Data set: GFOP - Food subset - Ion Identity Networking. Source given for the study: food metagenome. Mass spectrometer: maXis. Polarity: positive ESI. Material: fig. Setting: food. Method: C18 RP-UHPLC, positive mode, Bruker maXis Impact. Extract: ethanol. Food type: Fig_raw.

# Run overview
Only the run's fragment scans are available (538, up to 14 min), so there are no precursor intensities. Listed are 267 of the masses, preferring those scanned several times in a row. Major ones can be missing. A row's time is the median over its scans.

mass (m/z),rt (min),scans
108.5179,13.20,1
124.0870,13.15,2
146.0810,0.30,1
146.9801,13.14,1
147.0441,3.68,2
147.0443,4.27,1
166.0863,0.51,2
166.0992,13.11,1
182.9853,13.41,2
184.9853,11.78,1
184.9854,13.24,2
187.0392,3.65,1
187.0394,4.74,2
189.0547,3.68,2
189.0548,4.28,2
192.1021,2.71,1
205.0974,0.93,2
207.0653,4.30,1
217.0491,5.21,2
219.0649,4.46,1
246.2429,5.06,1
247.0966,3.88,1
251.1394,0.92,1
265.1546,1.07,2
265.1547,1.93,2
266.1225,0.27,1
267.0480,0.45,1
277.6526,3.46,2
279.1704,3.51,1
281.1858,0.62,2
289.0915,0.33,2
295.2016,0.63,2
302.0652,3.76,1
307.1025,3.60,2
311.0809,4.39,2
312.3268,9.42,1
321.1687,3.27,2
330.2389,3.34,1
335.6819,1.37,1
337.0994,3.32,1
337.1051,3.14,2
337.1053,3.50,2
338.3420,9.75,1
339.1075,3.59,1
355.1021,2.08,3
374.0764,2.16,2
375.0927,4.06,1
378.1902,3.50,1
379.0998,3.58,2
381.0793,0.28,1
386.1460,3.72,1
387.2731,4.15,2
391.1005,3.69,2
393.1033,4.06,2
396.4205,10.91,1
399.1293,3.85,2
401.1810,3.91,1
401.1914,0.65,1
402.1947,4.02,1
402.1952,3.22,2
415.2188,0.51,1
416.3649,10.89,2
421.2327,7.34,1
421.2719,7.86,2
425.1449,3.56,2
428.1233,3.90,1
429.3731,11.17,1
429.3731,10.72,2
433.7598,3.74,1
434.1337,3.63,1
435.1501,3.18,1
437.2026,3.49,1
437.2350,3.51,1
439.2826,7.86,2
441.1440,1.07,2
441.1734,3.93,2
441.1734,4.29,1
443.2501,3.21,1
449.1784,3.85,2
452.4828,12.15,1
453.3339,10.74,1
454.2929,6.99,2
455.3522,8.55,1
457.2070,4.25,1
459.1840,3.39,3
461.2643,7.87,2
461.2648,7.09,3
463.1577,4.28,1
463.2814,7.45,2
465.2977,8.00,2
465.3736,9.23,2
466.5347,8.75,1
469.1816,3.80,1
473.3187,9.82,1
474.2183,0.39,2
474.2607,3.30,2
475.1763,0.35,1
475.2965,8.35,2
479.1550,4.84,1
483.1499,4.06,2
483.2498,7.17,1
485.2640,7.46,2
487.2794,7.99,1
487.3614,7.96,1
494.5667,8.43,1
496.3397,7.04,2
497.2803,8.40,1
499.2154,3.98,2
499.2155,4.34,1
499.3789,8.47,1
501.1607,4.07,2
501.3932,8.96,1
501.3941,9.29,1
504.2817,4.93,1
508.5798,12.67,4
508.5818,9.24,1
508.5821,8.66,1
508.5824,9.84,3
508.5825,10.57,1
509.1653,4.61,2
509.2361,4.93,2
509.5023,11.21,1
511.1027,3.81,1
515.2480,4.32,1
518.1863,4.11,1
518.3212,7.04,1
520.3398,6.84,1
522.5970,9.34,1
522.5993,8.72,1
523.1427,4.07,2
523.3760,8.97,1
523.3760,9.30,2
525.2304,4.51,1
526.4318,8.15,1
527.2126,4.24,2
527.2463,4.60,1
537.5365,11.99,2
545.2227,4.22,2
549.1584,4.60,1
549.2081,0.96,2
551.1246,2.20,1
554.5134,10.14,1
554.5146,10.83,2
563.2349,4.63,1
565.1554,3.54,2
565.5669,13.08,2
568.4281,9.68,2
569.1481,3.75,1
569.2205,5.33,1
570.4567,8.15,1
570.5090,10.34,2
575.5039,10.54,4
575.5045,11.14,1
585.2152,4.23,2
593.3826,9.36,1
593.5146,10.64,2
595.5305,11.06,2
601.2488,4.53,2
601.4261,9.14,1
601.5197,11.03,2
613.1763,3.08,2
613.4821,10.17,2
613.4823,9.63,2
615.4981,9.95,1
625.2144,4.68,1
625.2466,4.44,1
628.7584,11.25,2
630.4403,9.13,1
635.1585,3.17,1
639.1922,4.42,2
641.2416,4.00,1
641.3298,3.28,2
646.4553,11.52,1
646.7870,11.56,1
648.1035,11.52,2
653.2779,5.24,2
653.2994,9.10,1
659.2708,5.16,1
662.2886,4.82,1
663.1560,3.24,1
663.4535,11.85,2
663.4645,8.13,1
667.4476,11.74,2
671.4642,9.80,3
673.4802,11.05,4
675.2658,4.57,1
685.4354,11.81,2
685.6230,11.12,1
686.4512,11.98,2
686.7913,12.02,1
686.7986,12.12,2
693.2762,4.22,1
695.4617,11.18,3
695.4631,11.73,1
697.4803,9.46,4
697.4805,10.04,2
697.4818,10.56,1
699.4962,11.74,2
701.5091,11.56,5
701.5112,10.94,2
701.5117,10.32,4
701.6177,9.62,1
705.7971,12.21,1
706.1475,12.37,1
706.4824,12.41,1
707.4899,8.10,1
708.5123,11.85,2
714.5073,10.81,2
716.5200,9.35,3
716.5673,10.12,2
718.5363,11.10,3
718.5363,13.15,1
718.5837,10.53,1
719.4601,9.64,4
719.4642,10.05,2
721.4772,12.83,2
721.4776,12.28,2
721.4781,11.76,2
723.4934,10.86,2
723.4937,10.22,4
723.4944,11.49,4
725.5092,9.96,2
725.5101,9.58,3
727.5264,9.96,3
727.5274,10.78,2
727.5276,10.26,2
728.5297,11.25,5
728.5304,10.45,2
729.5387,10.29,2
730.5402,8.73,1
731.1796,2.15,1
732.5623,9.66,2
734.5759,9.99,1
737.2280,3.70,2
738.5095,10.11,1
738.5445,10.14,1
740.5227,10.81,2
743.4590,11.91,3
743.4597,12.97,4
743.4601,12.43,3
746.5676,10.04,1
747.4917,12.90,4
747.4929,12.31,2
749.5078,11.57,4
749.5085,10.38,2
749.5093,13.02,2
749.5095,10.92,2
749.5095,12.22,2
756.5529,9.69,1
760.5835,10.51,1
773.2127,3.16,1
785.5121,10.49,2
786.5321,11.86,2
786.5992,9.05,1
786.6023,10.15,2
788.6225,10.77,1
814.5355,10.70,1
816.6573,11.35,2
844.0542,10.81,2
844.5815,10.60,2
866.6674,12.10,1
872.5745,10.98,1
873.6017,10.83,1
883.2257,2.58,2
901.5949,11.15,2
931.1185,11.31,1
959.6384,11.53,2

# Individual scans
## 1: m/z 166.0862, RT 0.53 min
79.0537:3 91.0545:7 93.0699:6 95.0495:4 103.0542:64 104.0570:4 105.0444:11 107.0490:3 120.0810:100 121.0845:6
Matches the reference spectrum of Phenylalanine. Formula C9H11NO2, ion [M+H]+, structure NC(Cc1ccccc1)C(=O)O. A positional isomer or stereoisomer could give the same spectrum.
Peaks:
m/z 120.0810 C8H10N+ phenylalanine immonium
m/z 103.0542 C8H7+ loss of CH5NO2
m/z 95.0495 C6H7O+ loss of C3H5NO
m/z 93.0699 C7H9+ loss of C2H3NO2
m/z 91.0545 C7H7+ benzyl/tropylium
m/z 79.0537 C6H7+ loss of C3H5NO2

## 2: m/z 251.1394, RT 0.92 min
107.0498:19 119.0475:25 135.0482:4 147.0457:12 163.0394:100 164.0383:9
Tentatively Caffeoyl putrescin, NCCCCNC(=O)C=Cc1ccc(O)c(O)c1 or a related isomer (C13H18N2O3, [M+H]+).
Chance of each structure for C13H18N2O3 [M+H]+:
0.20 Caffeoyl putrescin, NCCCCNC(=O)C=Cc1ccc(O)c(O)c1
0.80 none of these
Peaks:
m/z 163.0394 C9H7O3+ loss of C4H12N2
m/z 107.0498 C7H7O+

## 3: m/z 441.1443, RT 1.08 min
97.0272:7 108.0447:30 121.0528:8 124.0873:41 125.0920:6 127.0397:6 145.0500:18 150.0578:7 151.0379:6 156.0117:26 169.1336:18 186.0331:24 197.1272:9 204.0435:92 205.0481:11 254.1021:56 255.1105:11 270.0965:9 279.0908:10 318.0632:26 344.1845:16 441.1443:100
[M+H]+ of C18H24N4O7S, probably Cc1cc(C)nc(NS(=O)(=O)c2ccc(NC3OC(CO)C(O)C(O)C3O)cc2)n1. Likely class: Benzene and substituted derivatives.
Chance of each structure for C18H24N4O7S [M+H]+:
0.74 Cc1cc(C)nc(NS(=O)(=O)c2ccc(NC3OC(CO)C(O)C(O)C3O)cc2)n1
0.26 none of these
Peaks:
m/z 441.1443 C18H25N4O7S+ (precursor)
m/z 344.1845 C18H24N4O3+•
m/z 279.0908 C12H15N4O2S+
m/z 270.0965 C12H16NO6+
m/z 255.1105 C12H17NO5+•
m/z 254.1021 C12H16NO5+
m/z 169.1336 C9H17N2O+
m/z 156.0117 C6H6NO2S+
m/z 150.0578 C5H12NO2S+
m/z 127.0397 C6H7O3+
m/z 124.0873 C6H10N3+
m/z 108.0447 C6H6NO+

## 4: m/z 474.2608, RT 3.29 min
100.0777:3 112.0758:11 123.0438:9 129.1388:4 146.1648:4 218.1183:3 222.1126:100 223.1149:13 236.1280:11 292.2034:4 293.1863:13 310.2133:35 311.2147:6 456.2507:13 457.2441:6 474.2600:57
[M+H]+ of C25H35N3O6; best candidate, uncertain: Di-dihydrocaffeoyl spermidine, O=C(CCc1ccc(O)c(O)c1)NCCCCNCCCNC(=O)CCc1ccc(O)c(O)c1. Likely class: Phenols.
Chance of each structure for C25H35N3O6 [M+H]+:
0.54 Di-dihydrocaffeoyl spermidine, O=C(CCc1ccc(O)c(O)c1)NCCCCNCCCNC(=O)CCc1ccc(O)c(O)c1
0.11 NCCCNCCCCN(C(=O)CCc1ccc(O)c(O)c1)C(=O)CCc1ccc(O)c(O)c1
0.07 NCCCCN(CCCNC(=O)CCc1ccc(O)c(O)c1)C(=O)CCc1ccc(O)c(O)c1
0.05 COc1cc(CC(=O)NCCCCNCCCNC(=O)Cc2ccc(O)c(OC)c2)ccc1O
0.03 NCCCN(CCCCNC(=O)CCc1ccc(O)c(O)c1)C(=O)CCc1ccc(O)c(O)c1
0.20 none of these
Peaks:
m/z 474.2600 C25H36N3O6+ (precursor)
m/z 456.2507 C25H34N3O5+ loss of H2O
m/z 310.2133 C16H28N3O3+
m/z 293.1863 C16H25N2O3+
m/z 236.1280 C13H18NO3+
m/z 222.1126 C12H16NO3+
m/z 123.0438 C7H7O2+
m/z 112.0758 C6H10NO+

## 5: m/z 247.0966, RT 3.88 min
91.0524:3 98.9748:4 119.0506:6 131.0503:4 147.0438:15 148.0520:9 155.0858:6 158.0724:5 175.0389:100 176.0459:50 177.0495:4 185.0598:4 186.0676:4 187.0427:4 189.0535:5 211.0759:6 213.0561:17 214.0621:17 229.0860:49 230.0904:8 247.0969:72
Marmesin, C14H14O4, [M+H]+, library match (level 2). SMILES CC(C)(O)C1Cc2cc3ccc(=O)oc3cc2O1.
Peaks:
m/z 247.0969 C14H15O4+ (precursor)
m/z 229.0860 C14H13O3+ loss of H2O
m/z 214.0621 C13H10O3+•
m/z 211.0759 C14H11O2+ loss of 2 H2O
m/z 185.0598 C12H9O2+ loss of C2H6O2
m/z 176.0459 C10H8O3+•
m/z 175.0389 C10H7O3+ loss of C4H8O
m/z 155.0858 C12H11+ loss of C2H4O4
m/z 147.0438 C9H7O2+

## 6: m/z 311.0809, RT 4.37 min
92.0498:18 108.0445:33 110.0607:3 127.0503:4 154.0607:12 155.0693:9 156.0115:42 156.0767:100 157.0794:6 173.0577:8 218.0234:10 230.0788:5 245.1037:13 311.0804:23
[M+H]+ of C12H14N4O4S, probably Sulfadimethoxine, COc1cc(NS(=O)(=O)c2ccc(N)cc2)nc(OC)n1.
Chance of each structure for C12H14N4O4S [M+H]+:
0.79 Sulfadimethoxine, COc1cc(NS(=O)(=O)c2ccc(N)cc2)nc(OC)n1
0.09 sulphamoprine, COc1cc(OC)nc(NS(=O)(=O)c2ccc(N)cc2)n1
0.05 Sulfadoxine, COc1ncnc(NS(=O)(=O)c2ccc(N)cc2)c1OC
0.07 none of these
Peaks:
m/z 311.0804 C12H15N4O4S+ (precursor)
m/z 245.1037 C12H13N4O2+ loss of H2O2S
m/z 218.0234 C6H8N3O4S+ loss of C6H7N
m/z 156.0767 C6H10N3O2+
m/z 156.0115 C6H6NO2S+
m/z 154.0607 C6H8N3O2+
m/z 127.0503 C5H7N2O2+
m/z 108.0445 C6H6NO+
m/z 92.0498 C6H6N+

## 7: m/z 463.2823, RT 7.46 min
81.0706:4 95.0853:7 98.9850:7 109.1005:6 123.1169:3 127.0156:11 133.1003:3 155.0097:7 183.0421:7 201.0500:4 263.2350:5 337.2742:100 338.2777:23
Tentatively CCCCCC=CCC=CCCCCCCCC(=O)OCC(O)COP(=O)(O)OCC or a related isomer (C23H43O7P, [M+H]+). Likely class: Glycerophospholipids.
Chance of each structure for C23H43O7P [M+H]+:
0.41 CCCCCC=CCC=CCCCCCCCC(=O)OCC(O)COP(=O)(O)OCC
0.05 CCCCCC=CCC=CCCCCCCCC(=O)OC(CO)COP(=O)(O)OCC (in silico)
0.54 none of these
Peaks:
m/z 337.2742 C21H37O3+
m/z 183.0421 C5H12O5P+
m/z 155.0097 C3H8O5P+
m/z 127.0156 C2H8O4P+
m/z 109.1005 C8H13+
m/z 98.9850 H4O4P+
m/z 95.0853 C7H11+
m/z 81.0706 C6H9+

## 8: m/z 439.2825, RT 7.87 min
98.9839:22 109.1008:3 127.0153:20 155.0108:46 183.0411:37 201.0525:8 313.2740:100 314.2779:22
Tentatively CCCCCCCCCCCCCCCC(=O)OCC(O)COP(=O)(O)OCC or a related isomer (C21H43O7P, [M+H]+).
Peaks:
m/z 313.2740 C19H37O3+
m/z 201.0525 C5H14O6P+
m/z 183.0411 C5H12O5P+
m/z 155.0108 C3H8O5P+
m/z 127.0153 C2H8O4P+
m/z 98.9839 H4O4P+

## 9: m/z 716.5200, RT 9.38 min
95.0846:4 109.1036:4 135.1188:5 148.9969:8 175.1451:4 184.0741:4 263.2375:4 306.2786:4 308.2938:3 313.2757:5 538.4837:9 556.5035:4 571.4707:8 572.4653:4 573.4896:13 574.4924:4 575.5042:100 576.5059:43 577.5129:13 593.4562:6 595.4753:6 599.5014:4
Level 3: PE 34:2 | C39H74NO8P | [M+H]+.
Peaks:
m/z 593.4562 C32H66O7P+
m/z 575.5042 C37H67O4+
m/z 573.4896 C37H65O4+
m/z 571.4707 C37H63O4+
m/z 538.4837 C33H64NO4+
m/z 306.2786 C20H36NO+
m/z 263.2375 C18H31O+
m/z 95.0846 C7H11+

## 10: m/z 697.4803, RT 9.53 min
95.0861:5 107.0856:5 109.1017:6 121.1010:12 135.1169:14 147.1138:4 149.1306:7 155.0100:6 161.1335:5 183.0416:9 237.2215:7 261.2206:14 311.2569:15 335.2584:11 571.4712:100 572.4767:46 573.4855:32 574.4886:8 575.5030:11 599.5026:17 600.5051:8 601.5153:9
Tentatively CCC=CCC=CCC=CCCCCCCCC(=O)OC(COC(=O)CCCCCCCC=CCCCCCC)COP(=O)(O)OCC or a related isomer (C39H69O8P, [M+H]+). Likely class: Glycerophospholipids.
Chance of each structure for C39H69O8P [M+H]+:
0.28 CCC=CCC=CCC=CCCCCCCCC(=O)OC(COC(=O)CCCCCCCC=CCCCCCC)COP(=O)(O)OCC
0.06 CCC=CCC=CCC=CCCCCCCCCCC(=O)OC(COC(=O)CCCCCCCC=CCCCC)COP(=O)(O)OCC
0.04 CCC=CCC=CCC=CCCCCCCCC(=O)OCC(COP(=O)(O)OCC)OC(=O)CCCCCCCC=CCCCCCC (in silico)
0.62 none of these
Peaks:
m/z 599.5026 C39H67O4+ loss of H3PO4
m/z 575.5030 C37H67O4+
m/z 571.4712 C37H63O4+
m/z 335.2584 C21H35O3+
m/z 311.2569 C19H35O3+
m/z 261.2206 C18H29O+
m/z 237.2215 C16H29O+
m/z 183.0416 C5H12O5P+
m/z 155.0100 C3H8O5P+
m/z 135.1169 C10H15+
m/z 121.1010 C9H13+
m/z 109.1017 C8H13+
m/z 107.0856 C8H11+
m/z 95.0861 C7H11+

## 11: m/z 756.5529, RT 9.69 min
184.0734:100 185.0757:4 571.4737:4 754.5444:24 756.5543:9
Level 3: PC 34:3 | C42H78NO8P | [M+H]+. Sum composition; the individual chains are not resolved.
Peaks:
m/z 756.5543 C42H79NO8P+ (precursor)
m/z 184.0734 C5H15NO4P+

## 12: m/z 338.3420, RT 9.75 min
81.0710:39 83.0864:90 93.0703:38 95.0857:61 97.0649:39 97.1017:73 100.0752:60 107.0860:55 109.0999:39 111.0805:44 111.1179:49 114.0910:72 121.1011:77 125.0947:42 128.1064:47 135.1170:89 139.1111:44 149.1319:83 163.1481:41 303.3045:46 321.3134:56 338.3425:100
Tentatively the lipid FA 22:1 amide (C22H43NO, [M+H]+).
Peaks:
m/z 338.3425 C22H44NO+ (precursor)
m/z 303.3045 C22H39+ loss of H2O + NH3
m/z 163.1481 C12H19+
m/z 149.1319 C11H17+
m/z 139.1111 C9H15O+
m/z 135.1170 C10H15+
m/z 128.1064 C7H14NO+
m/z 121.1011 C9H13+
m/z 114.0910 C6H12NO+
m/z 111.1179 C8H15+
m/z 111.0805 C7H11O+
m/z 107.0860 C8H11+
m/z 100.0752 C5H10NO+
m/z 97.1017 C7H13+
m/z 97.0649 C6H9O+
m/z 95.0857 C7H11+
m/z 93.0703 C7H9+
m/z 83.0864 C6H11+

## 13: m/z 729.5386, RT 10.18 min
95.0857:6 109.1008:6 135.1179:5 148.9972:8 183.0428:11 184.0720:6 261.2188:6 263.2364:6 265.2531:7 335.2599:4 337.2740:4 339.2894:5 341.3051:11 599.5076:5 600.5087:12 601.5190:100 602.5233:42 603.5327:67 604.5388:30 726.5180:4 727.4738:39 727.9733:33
Tentatively CCCCCC=CCC=CCCCCCCCC(=O)OC(COC(=O)CCCCCCCCCCCCCCCCC)COP(=O)(O)OCC or a related isomer (C41H77O8P, [M+H]+).
Peaks:
m/z 603.5327 C39H71O4+
m/z 601.5190 C39H69O4+
m/z 341.3051 C21H41O3+
m/z 339.2894 C21H39O3+
m/z 337.2740 C21H37O3+
m/z 265.2531 C18H33O+
m/z 263.2364 C18H31O+
m/z 109.1008 C8H13+
m/z 95.0857 C7H11+

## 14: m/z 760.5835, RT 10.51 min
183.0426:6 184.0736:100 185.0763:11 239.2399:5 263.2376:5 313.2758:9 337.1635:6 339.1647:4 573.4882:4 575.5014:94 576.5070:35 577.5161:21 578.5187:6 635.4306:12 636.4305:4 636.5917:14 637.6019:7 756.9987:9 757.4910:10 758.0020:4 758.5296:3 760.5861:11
PC 34:1, C42H82NO8P, [M+H]+; phosphatidylcholine by its class-specific fragments.
Peaks:
m/z 760.5861 C42H83NO8P+ (precursor)
m/z 636.5917 C40H78NO4+
m/z 575.5014 C37H67O4+
m/z 263.2376 C18H31O+
m/z 184.0736 C5H15NO4P+
m/z 183.0426 C5H12O5P+

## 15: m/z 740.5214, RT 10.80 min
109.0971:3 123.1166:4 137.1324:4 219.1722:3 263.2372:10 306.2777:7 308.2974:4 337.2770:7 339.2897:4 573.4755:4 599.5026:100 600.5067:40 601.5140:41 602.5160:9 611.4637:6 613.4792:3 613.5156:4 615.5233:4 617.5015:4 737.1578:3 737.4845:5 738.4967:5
phosphatidylethanolamine; PE 36:4; C41H74NO8P; [M+H]+.
Peaks:
m/z 611.4637 C32H68O8P+
m/z 599.5026 C39H67O4+
m/z 263.2372 C18H31O+

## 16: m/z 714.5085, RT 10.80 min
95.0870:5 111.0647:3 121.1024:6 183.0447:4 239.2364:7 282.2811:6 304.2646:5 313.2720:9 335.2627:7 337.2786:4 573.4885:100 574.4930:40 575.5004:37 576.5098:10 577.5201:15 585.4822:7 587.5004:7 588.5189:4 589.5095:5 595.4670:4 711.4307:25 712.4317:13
Lipid: PE 34:3 (C39H72NO8P, [M+H]+).
Peaks:
m/z 577.5201 C37H69O4+
m/z 573.4885 C37H65O4+
m/z 304.2646 C20H34NO+
m/z 239.2364 C16H31O+
m/z 183.0447 C12H7O2+

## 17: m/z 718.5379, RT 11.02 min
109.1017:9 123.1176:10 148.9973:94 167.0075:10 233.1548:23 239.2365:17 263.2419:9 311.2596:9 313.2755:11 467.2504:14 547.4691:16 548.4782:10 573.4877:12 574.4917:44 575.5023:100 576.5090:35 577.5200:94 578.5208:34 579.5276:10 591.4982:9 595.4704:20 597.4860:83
phosphatidylethanolamine; PE 34:1; C39H76NO8P; [M+H]+. Sum composition; the individual chains are not resolved.
Peaks:
m/z 597.4860 C32H70O7P+
m/z 595.4704 C32H68O7P+
m/z 591.4982 C37H67O5+
m/z 577.5200 C37H69O4+
m/z 576.5090 C37H68O4+•
m/z 575.5023 C37H67O4+
m/z 573.4877 C37H65O4+
m/z 548.4782 C31H67NO4P+
m/z 313.2755 C22H35N+•
m/z 239.2365 C16H31O+
m/z 123.1176 C9H15+
m/z 109.1017 C8H13+

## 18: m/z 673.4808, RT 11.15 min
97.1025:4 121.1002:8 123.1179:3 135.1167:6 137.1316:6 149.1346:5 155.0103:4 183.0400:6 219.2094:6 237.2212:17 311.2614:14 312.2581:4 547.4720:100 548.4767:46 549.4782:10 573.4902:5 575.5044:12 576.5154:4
[M+H]+ of C37H69O8P; probably CCCCCCC=CCCCCCCCC(=O)OCC(COP(=O)(O)OCC)OC(=O)CCCCCCCC=CCCCCCC or a near isomer. Likely class: Glycerophospholipids. This ion alone may not settle the call.
Peaks:
m/z 575.5044 C37H67O4+ loss of H3PO4
m/z 573.4902 C37H65O4+
m/z 547.4720 C35H63O4+
m/z 237.2212 C16H29O+
m/z 137.1316 C10H17+
m/z 135.1167 C10H15+

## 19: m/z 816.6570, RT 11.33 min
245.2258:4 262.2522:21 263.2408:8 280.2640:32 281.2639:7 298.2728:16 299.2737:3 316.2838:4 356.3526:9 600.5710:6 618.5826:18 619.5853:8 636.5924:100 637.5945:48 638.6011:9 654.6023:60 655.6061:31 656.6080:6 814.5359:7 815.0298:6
Tentatively the lipid HexCer 40:1;O4 (C46H89NO10, [M+H]+).
Peaks:
m/z 654.6023 C40H80NO5+
m/z 636.5924 C40H78NO4+
m/z 618.5826 C40H76NO3+
m/z 356.3526 C22H46NO2+
m/z 280.2640 C18H34NO+
m/z 262.2522 C18H32N+

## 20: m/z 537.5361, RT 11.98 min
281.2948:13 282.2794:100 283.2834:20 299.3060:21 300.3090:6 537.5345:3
Tentatively N-[2-(hexadecanoylamino)ethyl]hexadecanamide, CCCCCCCCCCCCCCCC(=O)NCCNC(=O)CCCCCCCCCCCCCCC or a related isomer (C34H68N2O2, [M+H]+). Likely class: Fatty Acyls.
Peaks:
m/z 537.5345 C34H69N2O2+ (precursor)
m/z 299.3060 C18H39N2O+
m/z 282.2794 C18H36NO+
m/z 281.2948 C18H37N2+

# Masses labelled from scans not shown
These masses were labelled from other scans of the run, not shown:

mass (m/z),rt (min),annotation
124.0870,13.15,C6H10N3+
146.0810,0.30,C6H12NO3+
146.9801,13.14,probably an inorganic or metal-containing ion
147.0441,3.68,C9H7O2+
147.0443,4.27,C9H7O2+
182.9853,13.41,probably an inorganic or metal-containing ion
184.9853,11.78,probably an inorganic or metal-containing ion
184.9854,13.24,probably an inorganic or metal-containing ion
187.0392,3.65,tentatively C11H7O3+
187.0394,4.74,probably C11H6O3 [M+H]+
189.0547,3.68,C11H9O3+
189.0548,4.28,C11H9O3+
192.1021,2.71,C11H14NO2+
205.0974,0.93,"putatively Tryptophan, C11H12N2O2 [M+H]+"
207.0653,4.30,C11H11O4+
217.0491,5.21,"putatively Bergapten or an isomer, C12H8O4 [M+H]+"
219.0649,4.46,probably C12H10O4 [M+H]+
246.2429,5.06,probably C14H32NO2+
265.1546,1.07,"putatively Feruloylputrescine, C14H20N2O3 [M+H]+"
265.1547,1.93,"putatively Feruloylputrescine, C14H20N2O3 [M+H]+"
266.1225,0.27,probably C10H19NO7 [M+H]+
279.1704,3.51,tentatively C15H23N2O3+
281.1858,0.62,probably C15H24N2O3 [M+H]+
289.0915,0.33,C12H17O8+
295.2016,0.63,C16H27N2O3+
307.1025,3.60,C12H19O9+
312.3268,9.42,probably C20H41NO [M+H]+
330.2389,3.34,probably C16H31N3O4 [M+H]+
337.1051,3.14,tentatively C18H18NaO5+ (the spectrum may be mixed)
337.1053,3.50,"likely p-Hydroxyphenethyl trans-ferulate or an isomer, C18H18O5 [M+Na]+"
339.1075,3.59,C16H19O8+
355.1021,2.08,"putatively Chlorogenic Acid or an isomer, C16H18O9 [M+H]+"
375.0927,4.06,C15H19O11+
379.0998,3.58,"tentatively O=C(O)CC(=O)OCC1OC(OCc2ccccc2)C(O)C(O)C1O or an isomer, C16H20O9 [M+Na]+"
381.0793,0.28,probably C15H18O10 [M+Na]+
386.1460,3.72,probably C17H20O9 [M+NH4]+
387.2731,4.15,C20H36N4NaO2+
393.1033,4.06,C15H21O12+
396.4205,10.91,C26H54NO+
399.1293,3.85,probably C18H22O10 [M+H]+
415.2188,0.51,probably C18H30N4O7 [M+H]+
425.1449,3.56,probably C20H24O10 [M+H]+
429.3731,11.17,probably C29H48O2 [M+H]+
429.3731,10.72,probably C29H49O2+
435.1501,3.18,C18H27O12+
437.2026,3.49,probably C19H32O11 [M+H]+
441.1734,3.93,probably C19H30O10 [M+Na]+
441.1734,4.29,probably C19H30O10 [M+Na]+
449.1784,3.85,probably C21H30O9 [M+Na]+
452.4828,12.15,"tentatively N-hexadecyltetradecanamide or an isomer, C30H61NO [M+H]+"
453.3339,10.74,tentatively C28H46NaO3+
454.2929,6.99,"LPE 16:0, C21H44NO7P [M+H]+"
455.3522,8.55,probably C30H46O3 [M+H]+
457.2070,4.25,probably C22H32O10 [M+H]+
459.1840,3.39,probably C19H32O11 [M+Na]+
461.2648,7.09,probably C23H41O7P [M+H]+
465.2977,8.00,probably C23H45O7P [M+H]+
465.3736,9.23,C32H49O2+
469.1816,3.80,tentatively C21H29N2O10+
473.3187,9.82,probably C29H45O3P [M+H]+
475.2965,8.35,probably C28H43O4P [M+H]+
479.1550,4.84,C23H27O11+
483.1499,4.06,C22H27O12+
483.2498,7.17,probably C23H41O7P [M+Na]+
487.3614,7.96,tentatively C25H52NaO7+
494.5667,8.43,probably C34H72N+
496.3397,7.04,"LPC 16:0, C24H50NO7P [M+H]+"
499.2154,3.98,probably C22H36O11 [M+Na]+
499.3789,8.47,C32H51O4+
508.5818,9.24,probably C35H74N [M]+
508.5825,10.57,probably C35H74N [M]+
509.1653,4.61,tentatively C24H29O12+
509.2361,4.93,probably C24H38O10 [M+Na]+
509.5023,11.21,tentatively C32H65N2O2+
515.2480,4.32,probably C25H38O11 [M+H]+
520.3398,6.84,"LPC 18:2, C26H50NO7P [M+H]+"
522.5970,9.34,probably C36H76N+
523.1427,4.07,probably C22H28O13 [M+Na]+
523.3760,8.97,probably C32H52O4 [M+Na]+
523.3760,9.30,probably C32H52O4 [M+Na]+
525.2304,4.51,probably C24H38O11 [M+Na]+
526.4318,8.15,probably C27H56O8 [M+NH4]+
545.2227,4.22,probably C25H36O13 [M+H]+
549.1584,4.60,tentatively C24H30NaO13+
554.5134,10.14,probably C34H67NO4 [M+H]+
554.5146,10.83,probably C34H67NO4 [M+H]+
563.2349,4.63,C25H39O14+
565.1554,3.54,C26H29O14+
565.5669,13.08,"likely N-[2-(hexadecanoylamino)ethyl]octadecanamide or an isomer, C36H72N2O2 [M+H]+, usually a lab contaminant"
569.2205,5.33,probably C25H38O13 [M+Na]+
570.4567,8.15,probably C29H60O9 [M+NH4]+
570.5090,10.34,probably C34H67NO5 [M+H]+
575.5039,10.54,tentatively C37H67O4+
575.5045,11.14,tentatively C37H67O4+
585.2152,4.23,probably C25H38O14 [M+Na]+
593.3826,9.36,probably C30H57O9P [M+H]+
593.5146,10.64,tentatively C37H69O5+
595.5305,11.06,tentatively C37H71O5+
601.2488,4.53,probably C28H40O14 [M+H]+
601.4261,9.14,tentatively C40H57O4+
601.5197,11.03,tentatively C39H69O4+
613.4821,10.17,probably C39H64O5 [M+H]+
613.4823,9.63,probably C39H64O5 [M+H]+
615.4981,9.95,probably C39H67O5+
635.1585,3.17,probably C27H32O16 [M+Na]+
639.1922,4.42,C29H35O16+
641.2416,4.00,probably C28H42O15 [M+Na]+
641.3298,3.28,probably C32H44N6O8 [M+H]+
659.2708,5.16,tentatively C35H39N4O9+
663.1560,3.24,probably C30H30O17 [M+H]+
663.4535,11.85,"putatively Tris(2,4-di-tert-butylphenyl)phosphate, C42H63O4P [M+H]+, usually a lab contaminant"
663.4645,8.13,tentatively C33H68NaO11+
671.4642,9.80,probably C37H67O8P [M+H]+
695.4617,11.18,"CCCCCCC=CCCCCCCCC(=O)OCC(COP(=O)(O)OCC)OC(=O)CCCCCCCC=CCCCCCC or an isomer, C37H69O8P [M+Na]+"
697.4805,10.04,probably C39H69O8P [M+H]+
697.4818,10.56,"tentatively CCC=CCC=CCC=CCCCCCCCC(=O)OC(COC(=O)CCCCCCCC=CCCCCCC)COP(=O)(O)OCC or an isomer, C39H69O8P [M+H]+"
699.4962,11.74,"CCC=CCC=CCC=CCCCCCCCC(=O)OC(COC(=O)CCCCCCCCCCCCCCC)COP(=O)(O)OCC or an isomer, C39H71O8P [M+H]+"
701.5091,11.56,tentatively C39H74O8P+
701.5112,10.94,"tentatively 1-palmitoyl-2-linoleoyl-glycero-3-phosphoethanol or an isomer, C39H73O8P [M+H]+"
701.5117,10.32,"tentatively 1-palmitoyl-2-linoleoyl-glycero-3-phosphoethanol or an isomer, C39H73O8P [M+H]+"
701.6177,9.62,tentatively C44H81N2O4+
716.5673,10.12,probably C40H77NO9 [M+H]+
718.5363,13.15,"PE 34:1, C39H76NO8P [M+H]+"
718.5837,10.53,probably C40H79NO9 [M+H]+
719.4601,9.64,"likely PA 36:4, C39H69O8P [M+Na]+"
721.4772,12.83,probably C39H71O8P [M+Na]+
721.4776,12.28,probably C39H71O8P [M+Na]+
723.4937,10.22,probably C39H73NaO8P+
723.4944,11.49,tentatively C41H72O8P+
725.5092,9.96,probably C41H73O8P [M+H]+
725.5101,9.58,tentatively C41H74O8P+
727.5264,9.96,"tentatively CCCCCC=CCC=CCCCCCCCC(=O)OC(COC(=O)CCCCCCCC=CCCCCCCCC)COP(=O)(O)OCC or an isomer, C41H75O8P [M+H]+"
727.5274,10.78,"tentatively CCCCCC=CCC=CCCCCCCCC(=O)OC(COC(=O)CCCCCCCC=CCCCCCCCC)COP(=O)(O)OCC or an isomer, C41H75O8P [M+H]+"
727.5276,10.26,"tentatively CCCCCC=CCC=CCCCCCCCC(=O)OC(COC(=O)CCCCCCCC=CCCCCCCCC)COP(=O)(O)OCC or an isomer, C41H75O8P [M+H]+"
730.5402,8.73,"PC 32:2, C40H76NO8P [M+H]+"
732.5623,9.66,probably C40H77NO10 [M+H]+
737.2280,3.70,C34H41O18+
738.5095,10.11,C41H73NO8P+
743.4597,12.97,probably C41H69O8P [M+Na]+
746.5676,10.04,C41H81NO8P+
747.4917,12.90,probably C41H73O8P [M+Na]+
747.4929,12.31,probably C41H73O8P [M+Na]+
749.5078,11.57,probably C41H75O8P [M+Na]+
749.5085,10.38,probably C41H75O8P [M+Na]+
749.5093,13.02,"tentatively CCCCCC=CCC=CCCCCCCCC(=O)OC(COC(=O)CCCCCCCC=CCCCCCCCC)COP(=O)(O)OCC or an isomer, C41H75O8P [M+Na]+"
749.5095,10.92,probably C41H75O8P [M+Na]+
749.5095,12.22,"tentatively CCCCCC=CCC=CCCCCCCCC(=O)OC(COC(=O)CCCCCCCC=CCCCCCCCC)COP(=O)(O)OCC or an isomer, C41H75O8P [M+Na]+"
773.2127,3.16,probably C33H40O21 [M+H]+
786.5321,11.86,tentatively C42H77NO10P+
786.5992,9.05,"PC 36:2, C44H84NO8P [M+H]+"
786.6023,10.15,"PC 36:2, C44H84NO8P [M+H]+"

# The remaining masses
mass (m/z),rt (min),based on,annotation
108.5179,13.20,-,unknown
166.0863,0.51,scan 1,"putatively Phenylalanine, C9H11NO2 [M+H]+"
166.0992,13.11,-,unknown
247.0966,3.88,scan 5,"putatively Marmesin, C14H14O4 [M+H]+"
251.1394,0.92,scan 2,"tentatively Caffeoyl putrescin or an isomer, C13H18N2O3 [M+H]+"
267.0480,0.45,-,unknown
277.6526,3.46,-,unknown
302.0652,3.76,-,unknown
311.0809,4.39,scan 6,"likely Sulfadimethoxine, C12H14N4O4S [M+H]+, often an added standard"
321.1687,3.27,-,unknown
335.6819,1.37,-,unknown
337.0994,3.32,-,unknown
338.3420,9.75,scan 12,"tentatively FA 22:1 amide, C22H43NO [M+H]+, usually a lab contaminant"
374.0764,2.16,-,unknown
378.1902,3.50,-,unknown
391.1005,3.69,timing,probably [M+Na]+ of the molecule that gives 386.1460 (C17H20O9)
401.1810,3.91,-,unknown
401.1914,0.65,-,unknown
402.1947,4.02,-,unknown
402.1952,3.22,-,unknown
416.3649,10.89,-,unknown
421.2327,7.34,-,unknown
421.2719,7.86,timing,probably [M+H-H2O]+ of the molecule that gives 439.2826 (tentatively CCCCCCCCCCCCCCCC(=O)OCC(O)COP(=O)(O)OCC or an isomer)
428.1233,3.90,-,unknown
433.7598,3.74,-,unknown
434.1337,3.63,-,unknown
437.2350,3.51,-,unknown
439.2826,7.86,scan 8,"tentatively CCCCCCCCCCCCCCCC(=O)OCC(O)COP(=O)(O)OCC or an isomer, C21H43O7P [M+H]+"
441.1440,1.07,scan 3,"likely Cc1cc(C)nc(NS(=O)(=O)c2ccc(NC3OC(CO)C(O)C(O)C3O)cc2)n1, C18H24N4O7S [M+H]+"
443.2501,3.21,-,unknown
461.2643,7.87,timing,probably [M+Na]+ of the molecule that gives 439.2826 (tentatively CCCCCCCCCCCCCCCC(=O)OCC(O)COP(=O)(O)OCC or an isomer)
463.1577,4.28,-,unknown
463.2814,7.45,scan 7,"tentatively CCCCCC=CCC=CCCCCCCCC(=O)OCC(O)COP(=O)(O)OCC or an isomer, C23H43O7P [M+H]+"
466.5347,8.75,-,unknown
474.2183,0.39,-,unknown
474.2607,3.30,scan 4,"tentatively Di-dihydrocaffeoyl spermidine, C25H35N3O6 [M+H]+"
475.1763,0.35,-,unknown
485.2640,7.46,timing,probably [M+Na]+ of the molecule that gives 463.2814 (tentatively CCCCCC=CCC=CCCCCCCCC(=O)OCC(O)COP(=O)(O)OCC or an isomer)
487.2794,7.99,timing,probably [M+Na]+ of the molecule that gives 465.2977 (C23H45O7P)
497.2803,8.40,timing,probably [M+Na]+ of the molecule that gives 475.2965 (C28H43O4P)
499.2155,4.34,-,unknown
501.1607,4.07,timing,probably [M+H]+ of the molecule that gives 523.1427 (C22H28O13)
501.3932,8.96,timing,probably [M+H]+ of the molecule that gives 523.3760 (C32H52O4)
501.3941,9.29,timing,probably [M+H]+ of the molecule that gives 523.3760 (C32H52O4)
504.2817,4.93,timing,probably [M+NH4]+ of the molecule that gives 509.2361 (C24H38O10)
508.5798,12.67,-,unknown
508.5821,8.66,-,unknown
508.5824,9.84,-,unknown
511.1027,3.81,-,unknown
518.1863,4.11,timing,probably [M+NH4]+ of the molecule that gives 523.1427 (C22H28O13)
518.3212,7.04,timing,probably [M+Na]+ of the molecule that gives 496.3397 (LPC 16:0)
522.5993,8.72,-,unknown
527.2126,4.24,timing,probably [M+H-H2O]+ of the molecule that gives 545.2227 (C25H36O13)
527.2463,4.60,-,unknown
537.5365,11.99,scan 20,"tentatively N-[2-(hexadecanoylamino)ethyl]hexadecanamide or an isomer, C34H68N2O2 [M+H]+, usually a lab contaminant"
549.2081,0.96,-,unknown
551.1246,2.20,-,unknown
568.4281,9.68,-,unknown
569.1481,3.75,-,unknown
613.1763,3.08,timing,probably [M+H]+ of the molecule that gives 635.1585 (C27H32O16)
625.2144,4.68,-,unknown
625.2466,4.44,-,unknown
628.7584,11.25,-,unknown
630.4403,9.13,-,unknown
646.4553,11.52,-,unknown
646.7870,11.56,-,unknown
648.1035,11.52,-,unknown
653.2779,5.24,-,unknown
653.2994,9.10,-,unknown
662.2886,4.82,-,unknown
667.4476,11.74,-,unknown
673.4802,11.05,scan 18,"likely CCCCCCC=CCCCCCCCC(=O)OCC(COP(=O)(O)OCC)OC(=O)CCCCCCCC=CCCCCCC or an isomer, C37H69O8P [M+H]+"
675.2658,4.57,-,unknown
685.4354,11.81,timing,"probably [M+Na]+ of the molecule that gives 663.4535 (putatively Tris(2,4-di-tert-butylphenyl)phosphate), usually a lab contaminant"
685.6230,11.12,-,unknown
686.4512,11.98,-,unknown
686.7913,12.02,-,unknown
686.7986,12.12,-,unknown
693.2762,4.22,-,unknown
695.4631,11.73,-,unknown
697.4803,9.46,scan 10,"tentatively CCC=CCC=CCC=CCCCCCCCC(=O)OC(COC(=O)CCCCCCCC=CCCCCCC)COP(=O)(O)OCC or an isomer, C39H69O8P [M+H]+"
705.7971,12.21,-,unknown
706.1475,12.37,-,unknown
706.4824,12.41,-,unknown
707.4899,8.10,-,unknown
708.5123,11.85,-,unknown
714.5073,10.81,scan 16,"PE 34:3, C39H72NO8P [M+H]+"
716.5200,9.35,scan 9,"PE 34:2, C39H74NO8P [M+H]+"
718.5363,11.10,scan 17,"PE 34:1, C39H76NO8P [M+H]+"
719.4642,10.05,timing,probably [M+Na]+ of the molecule that gives 697.4805 (C39H69O8P)
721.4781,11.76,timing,probably [M+Na]+ of the molecule that gives 699.4962 (C39H71O8P)
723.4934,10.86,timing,probably [M+Na]+ of the molecule that gives 701.5112 (C39H73O8P)
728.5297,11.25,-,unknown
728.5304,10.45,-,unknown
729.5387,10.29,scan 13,"tentatively CCCCCC=CCC=CCCCCCCCC(=O)OC(COC(=O)CCCCCCCCCCCCCCCCC)COP(=O)(O)OCC or an isomer, C41H77O8P [M+H]+"
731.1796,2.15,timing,probably [2M+Na]+ of the molecule that gives 355.1021 (putatively Chlorogenic Acid or an isomer)
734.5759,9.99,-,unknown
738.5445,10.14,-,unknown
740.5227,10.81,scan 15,"PE 36:4, C41H74NO8P [M+H]+"
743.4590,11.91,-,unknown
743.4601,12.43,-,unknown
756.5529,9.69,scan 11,"PC 34:3, C42H78NO8P [M+H]+"
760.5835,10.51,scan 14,"PC 34:1, C42H82NO8P [M+H]+"
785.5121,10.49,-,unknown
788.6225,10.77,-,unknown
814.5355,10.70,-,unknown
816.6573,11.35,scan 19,"tentatively HexCer 40:1;O4, C46H89NO10 [M+H]+"
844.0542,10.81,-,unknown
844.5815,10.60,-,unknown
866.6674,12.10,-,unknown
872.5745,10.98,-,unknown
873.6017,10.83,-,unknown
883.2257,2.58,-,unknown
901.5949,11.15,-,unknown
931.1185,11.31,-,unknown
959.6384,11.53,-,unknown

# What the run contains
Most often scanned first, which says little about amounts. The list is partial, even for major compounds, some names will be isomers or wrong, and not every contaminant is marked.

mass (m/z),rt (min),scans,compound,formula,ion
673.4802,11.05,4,likely CCCCCCC=CCCCCCCCC(=O)OCC(COP(=O)(O)OCC)OC(=O)CCCCCCCC=CCCCCCC or an isomer,C37H69O8P,[M+H]+
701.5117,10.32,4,tentatively 1-palmitoyl-2-linoleoyl-glycero-3-phosphoethanol or an isomer,C39H73O8P,[M+H]+
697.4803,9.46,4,tentatively CCC=CCC=CCC=CCCCCCCCC(=O)OC(COC(=O)CCCCCCCC=CCCCCCC)COP(=O)(O)OCC or an isomer,C39H69O8P,[M+H]+
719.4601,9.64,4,likely PA 36:4,C39H69O8P,[M+Na]+
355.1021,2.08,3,putatively Chlorogenic Acid or an isomer,C16H18O9,[M+H]+
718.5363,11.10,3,PE 34:1,C39H76NO8P,[M+H]+
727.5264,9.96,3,tentatively CCCCCC=CCC=CCCCCCCCC(=O)OC(COC(=O)CCCCCCCC=CCCCCCCCC)COP(=O)(O)OCC or an isomer,C41H75O8P,[M+H]+
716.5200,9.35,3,PE 34:2,C39H74NO8P,[M+H]+
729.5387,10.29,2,tentatively CCCCCC=CCC=CCCCCCCCC(=O)OC(COC(=O)CCCCCCCCCCCCCCCCC)COP(=O)(O)OCC or an isomer,C41H77O8P,[M+H]+
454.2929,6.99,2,LPE 16:0,C21H44NO7P,[M+H]+
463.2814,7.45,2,tentatively CCCCCC=CCC=CCCCCCCCC(=O)OCC(O)COP(=O)(O)OCC or an isomer,C23H43O7P,[M+H]+
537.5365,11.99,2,"tentatively N-[2-(hexadecanoylamino)ethyl]hexadecanamide or an isomer, usually a lab contaminant",C34H68N2O2,[M+H]+
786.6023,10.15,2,PC 36:2,C44H84NO8P,[M+H]+
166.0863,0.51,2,putatively Phenylalanine,C9H11NO2,[M+H]+
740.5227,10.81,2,PE 36:4,C41H74NO8P,[M+H]+
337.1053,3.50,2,likely p-Hydroxyphenethyl trans-ferulate or an isomer,C18H18O5,[M+Na]+
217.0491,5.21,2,putatively Bergapten or an isomer,C12H8O4,[M+H]+
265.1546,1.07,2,putatively Feruloylputrescine,C14H20N2O3,[M+H]+
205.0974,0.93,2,putatively Tryptophan,C11H12N2O2,[M+H]+
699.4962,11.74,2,CCC=CCC=CCC=CCCCCCCCC(=O)OC(COC(=O)CCCCCCCCCCCCCCC)COP(=O)(O)OCC or an isomer,C39H71O8P,[M+H]+
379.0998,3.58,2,tentatively O=C(O)CC(=O)OCC1OC(OCc2ccccc2)C(O)C(O)C1O or an isomer,C16H20O9,[M+Na]+
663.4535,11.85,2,"putatively Tris(2,4-di-tert-butylphenyl)phosphate, usually a lab contaminant",C42H63O4P,[M+H]+
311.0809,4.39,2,"likely Sulfadimethoxine, often an added standard",C12H14N4O4S,[M+H]+
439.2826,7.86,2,tentatively CCCCCCCCCCCCCCCC(=O)OCC(O)COP(=O)(O)OCC or an isomer,C21H43O7P,[M+H]+
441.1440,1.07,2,likely Cc1cc(C)nc(NS(=O)(=O)c2ccc(NC3OC(CO)C(O)C(O)C3O)cc2)n1,C18H24N4O7S,[M+H]+
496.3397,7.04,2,LPC 16:0,C24H50NO7P,[M+H]+
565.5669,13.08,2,"likely N-[2-(hexadecanoylamino)ethyl]octadecanamide or an isomer, usually a lab contaminant",C36H72N2O2,[M+H]+
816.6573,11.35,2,tentatively HexCer 40:1;O4,C46H89NO10,[M+H]+
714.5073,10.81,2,PE 34:3,C39H72NO8P,[M+H]+
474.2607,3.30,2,tentatively Di-dihydrocaffeoyl spermidine,C25H35N3O6,[M+H]+
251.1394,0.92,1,tentatively Caffeoyl putrescin or an isomer,C13H18N2O3,[M+H]+
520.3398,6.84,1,LPC 18:2,C26H50NO7P,[M+H]+
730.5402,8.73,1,PC 32:2,C40H76NO8P,[M+H]+
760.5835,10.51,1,PC 34:1,C42H82NO8P,[M+H]+
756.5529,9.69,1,PC 34:3,C42H78NO8P,[M+H]+
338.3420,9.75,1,"tentatively FA 22:1 amide, usually a lab contaminant",C22H43NO,[M+H]+
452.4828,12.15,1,tentatively N-hexadecyltetradecanamide or an isomer,C30H61NO,[M+H]+
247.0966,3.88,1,putatively Marmesin,C14H14O4,[M+H]+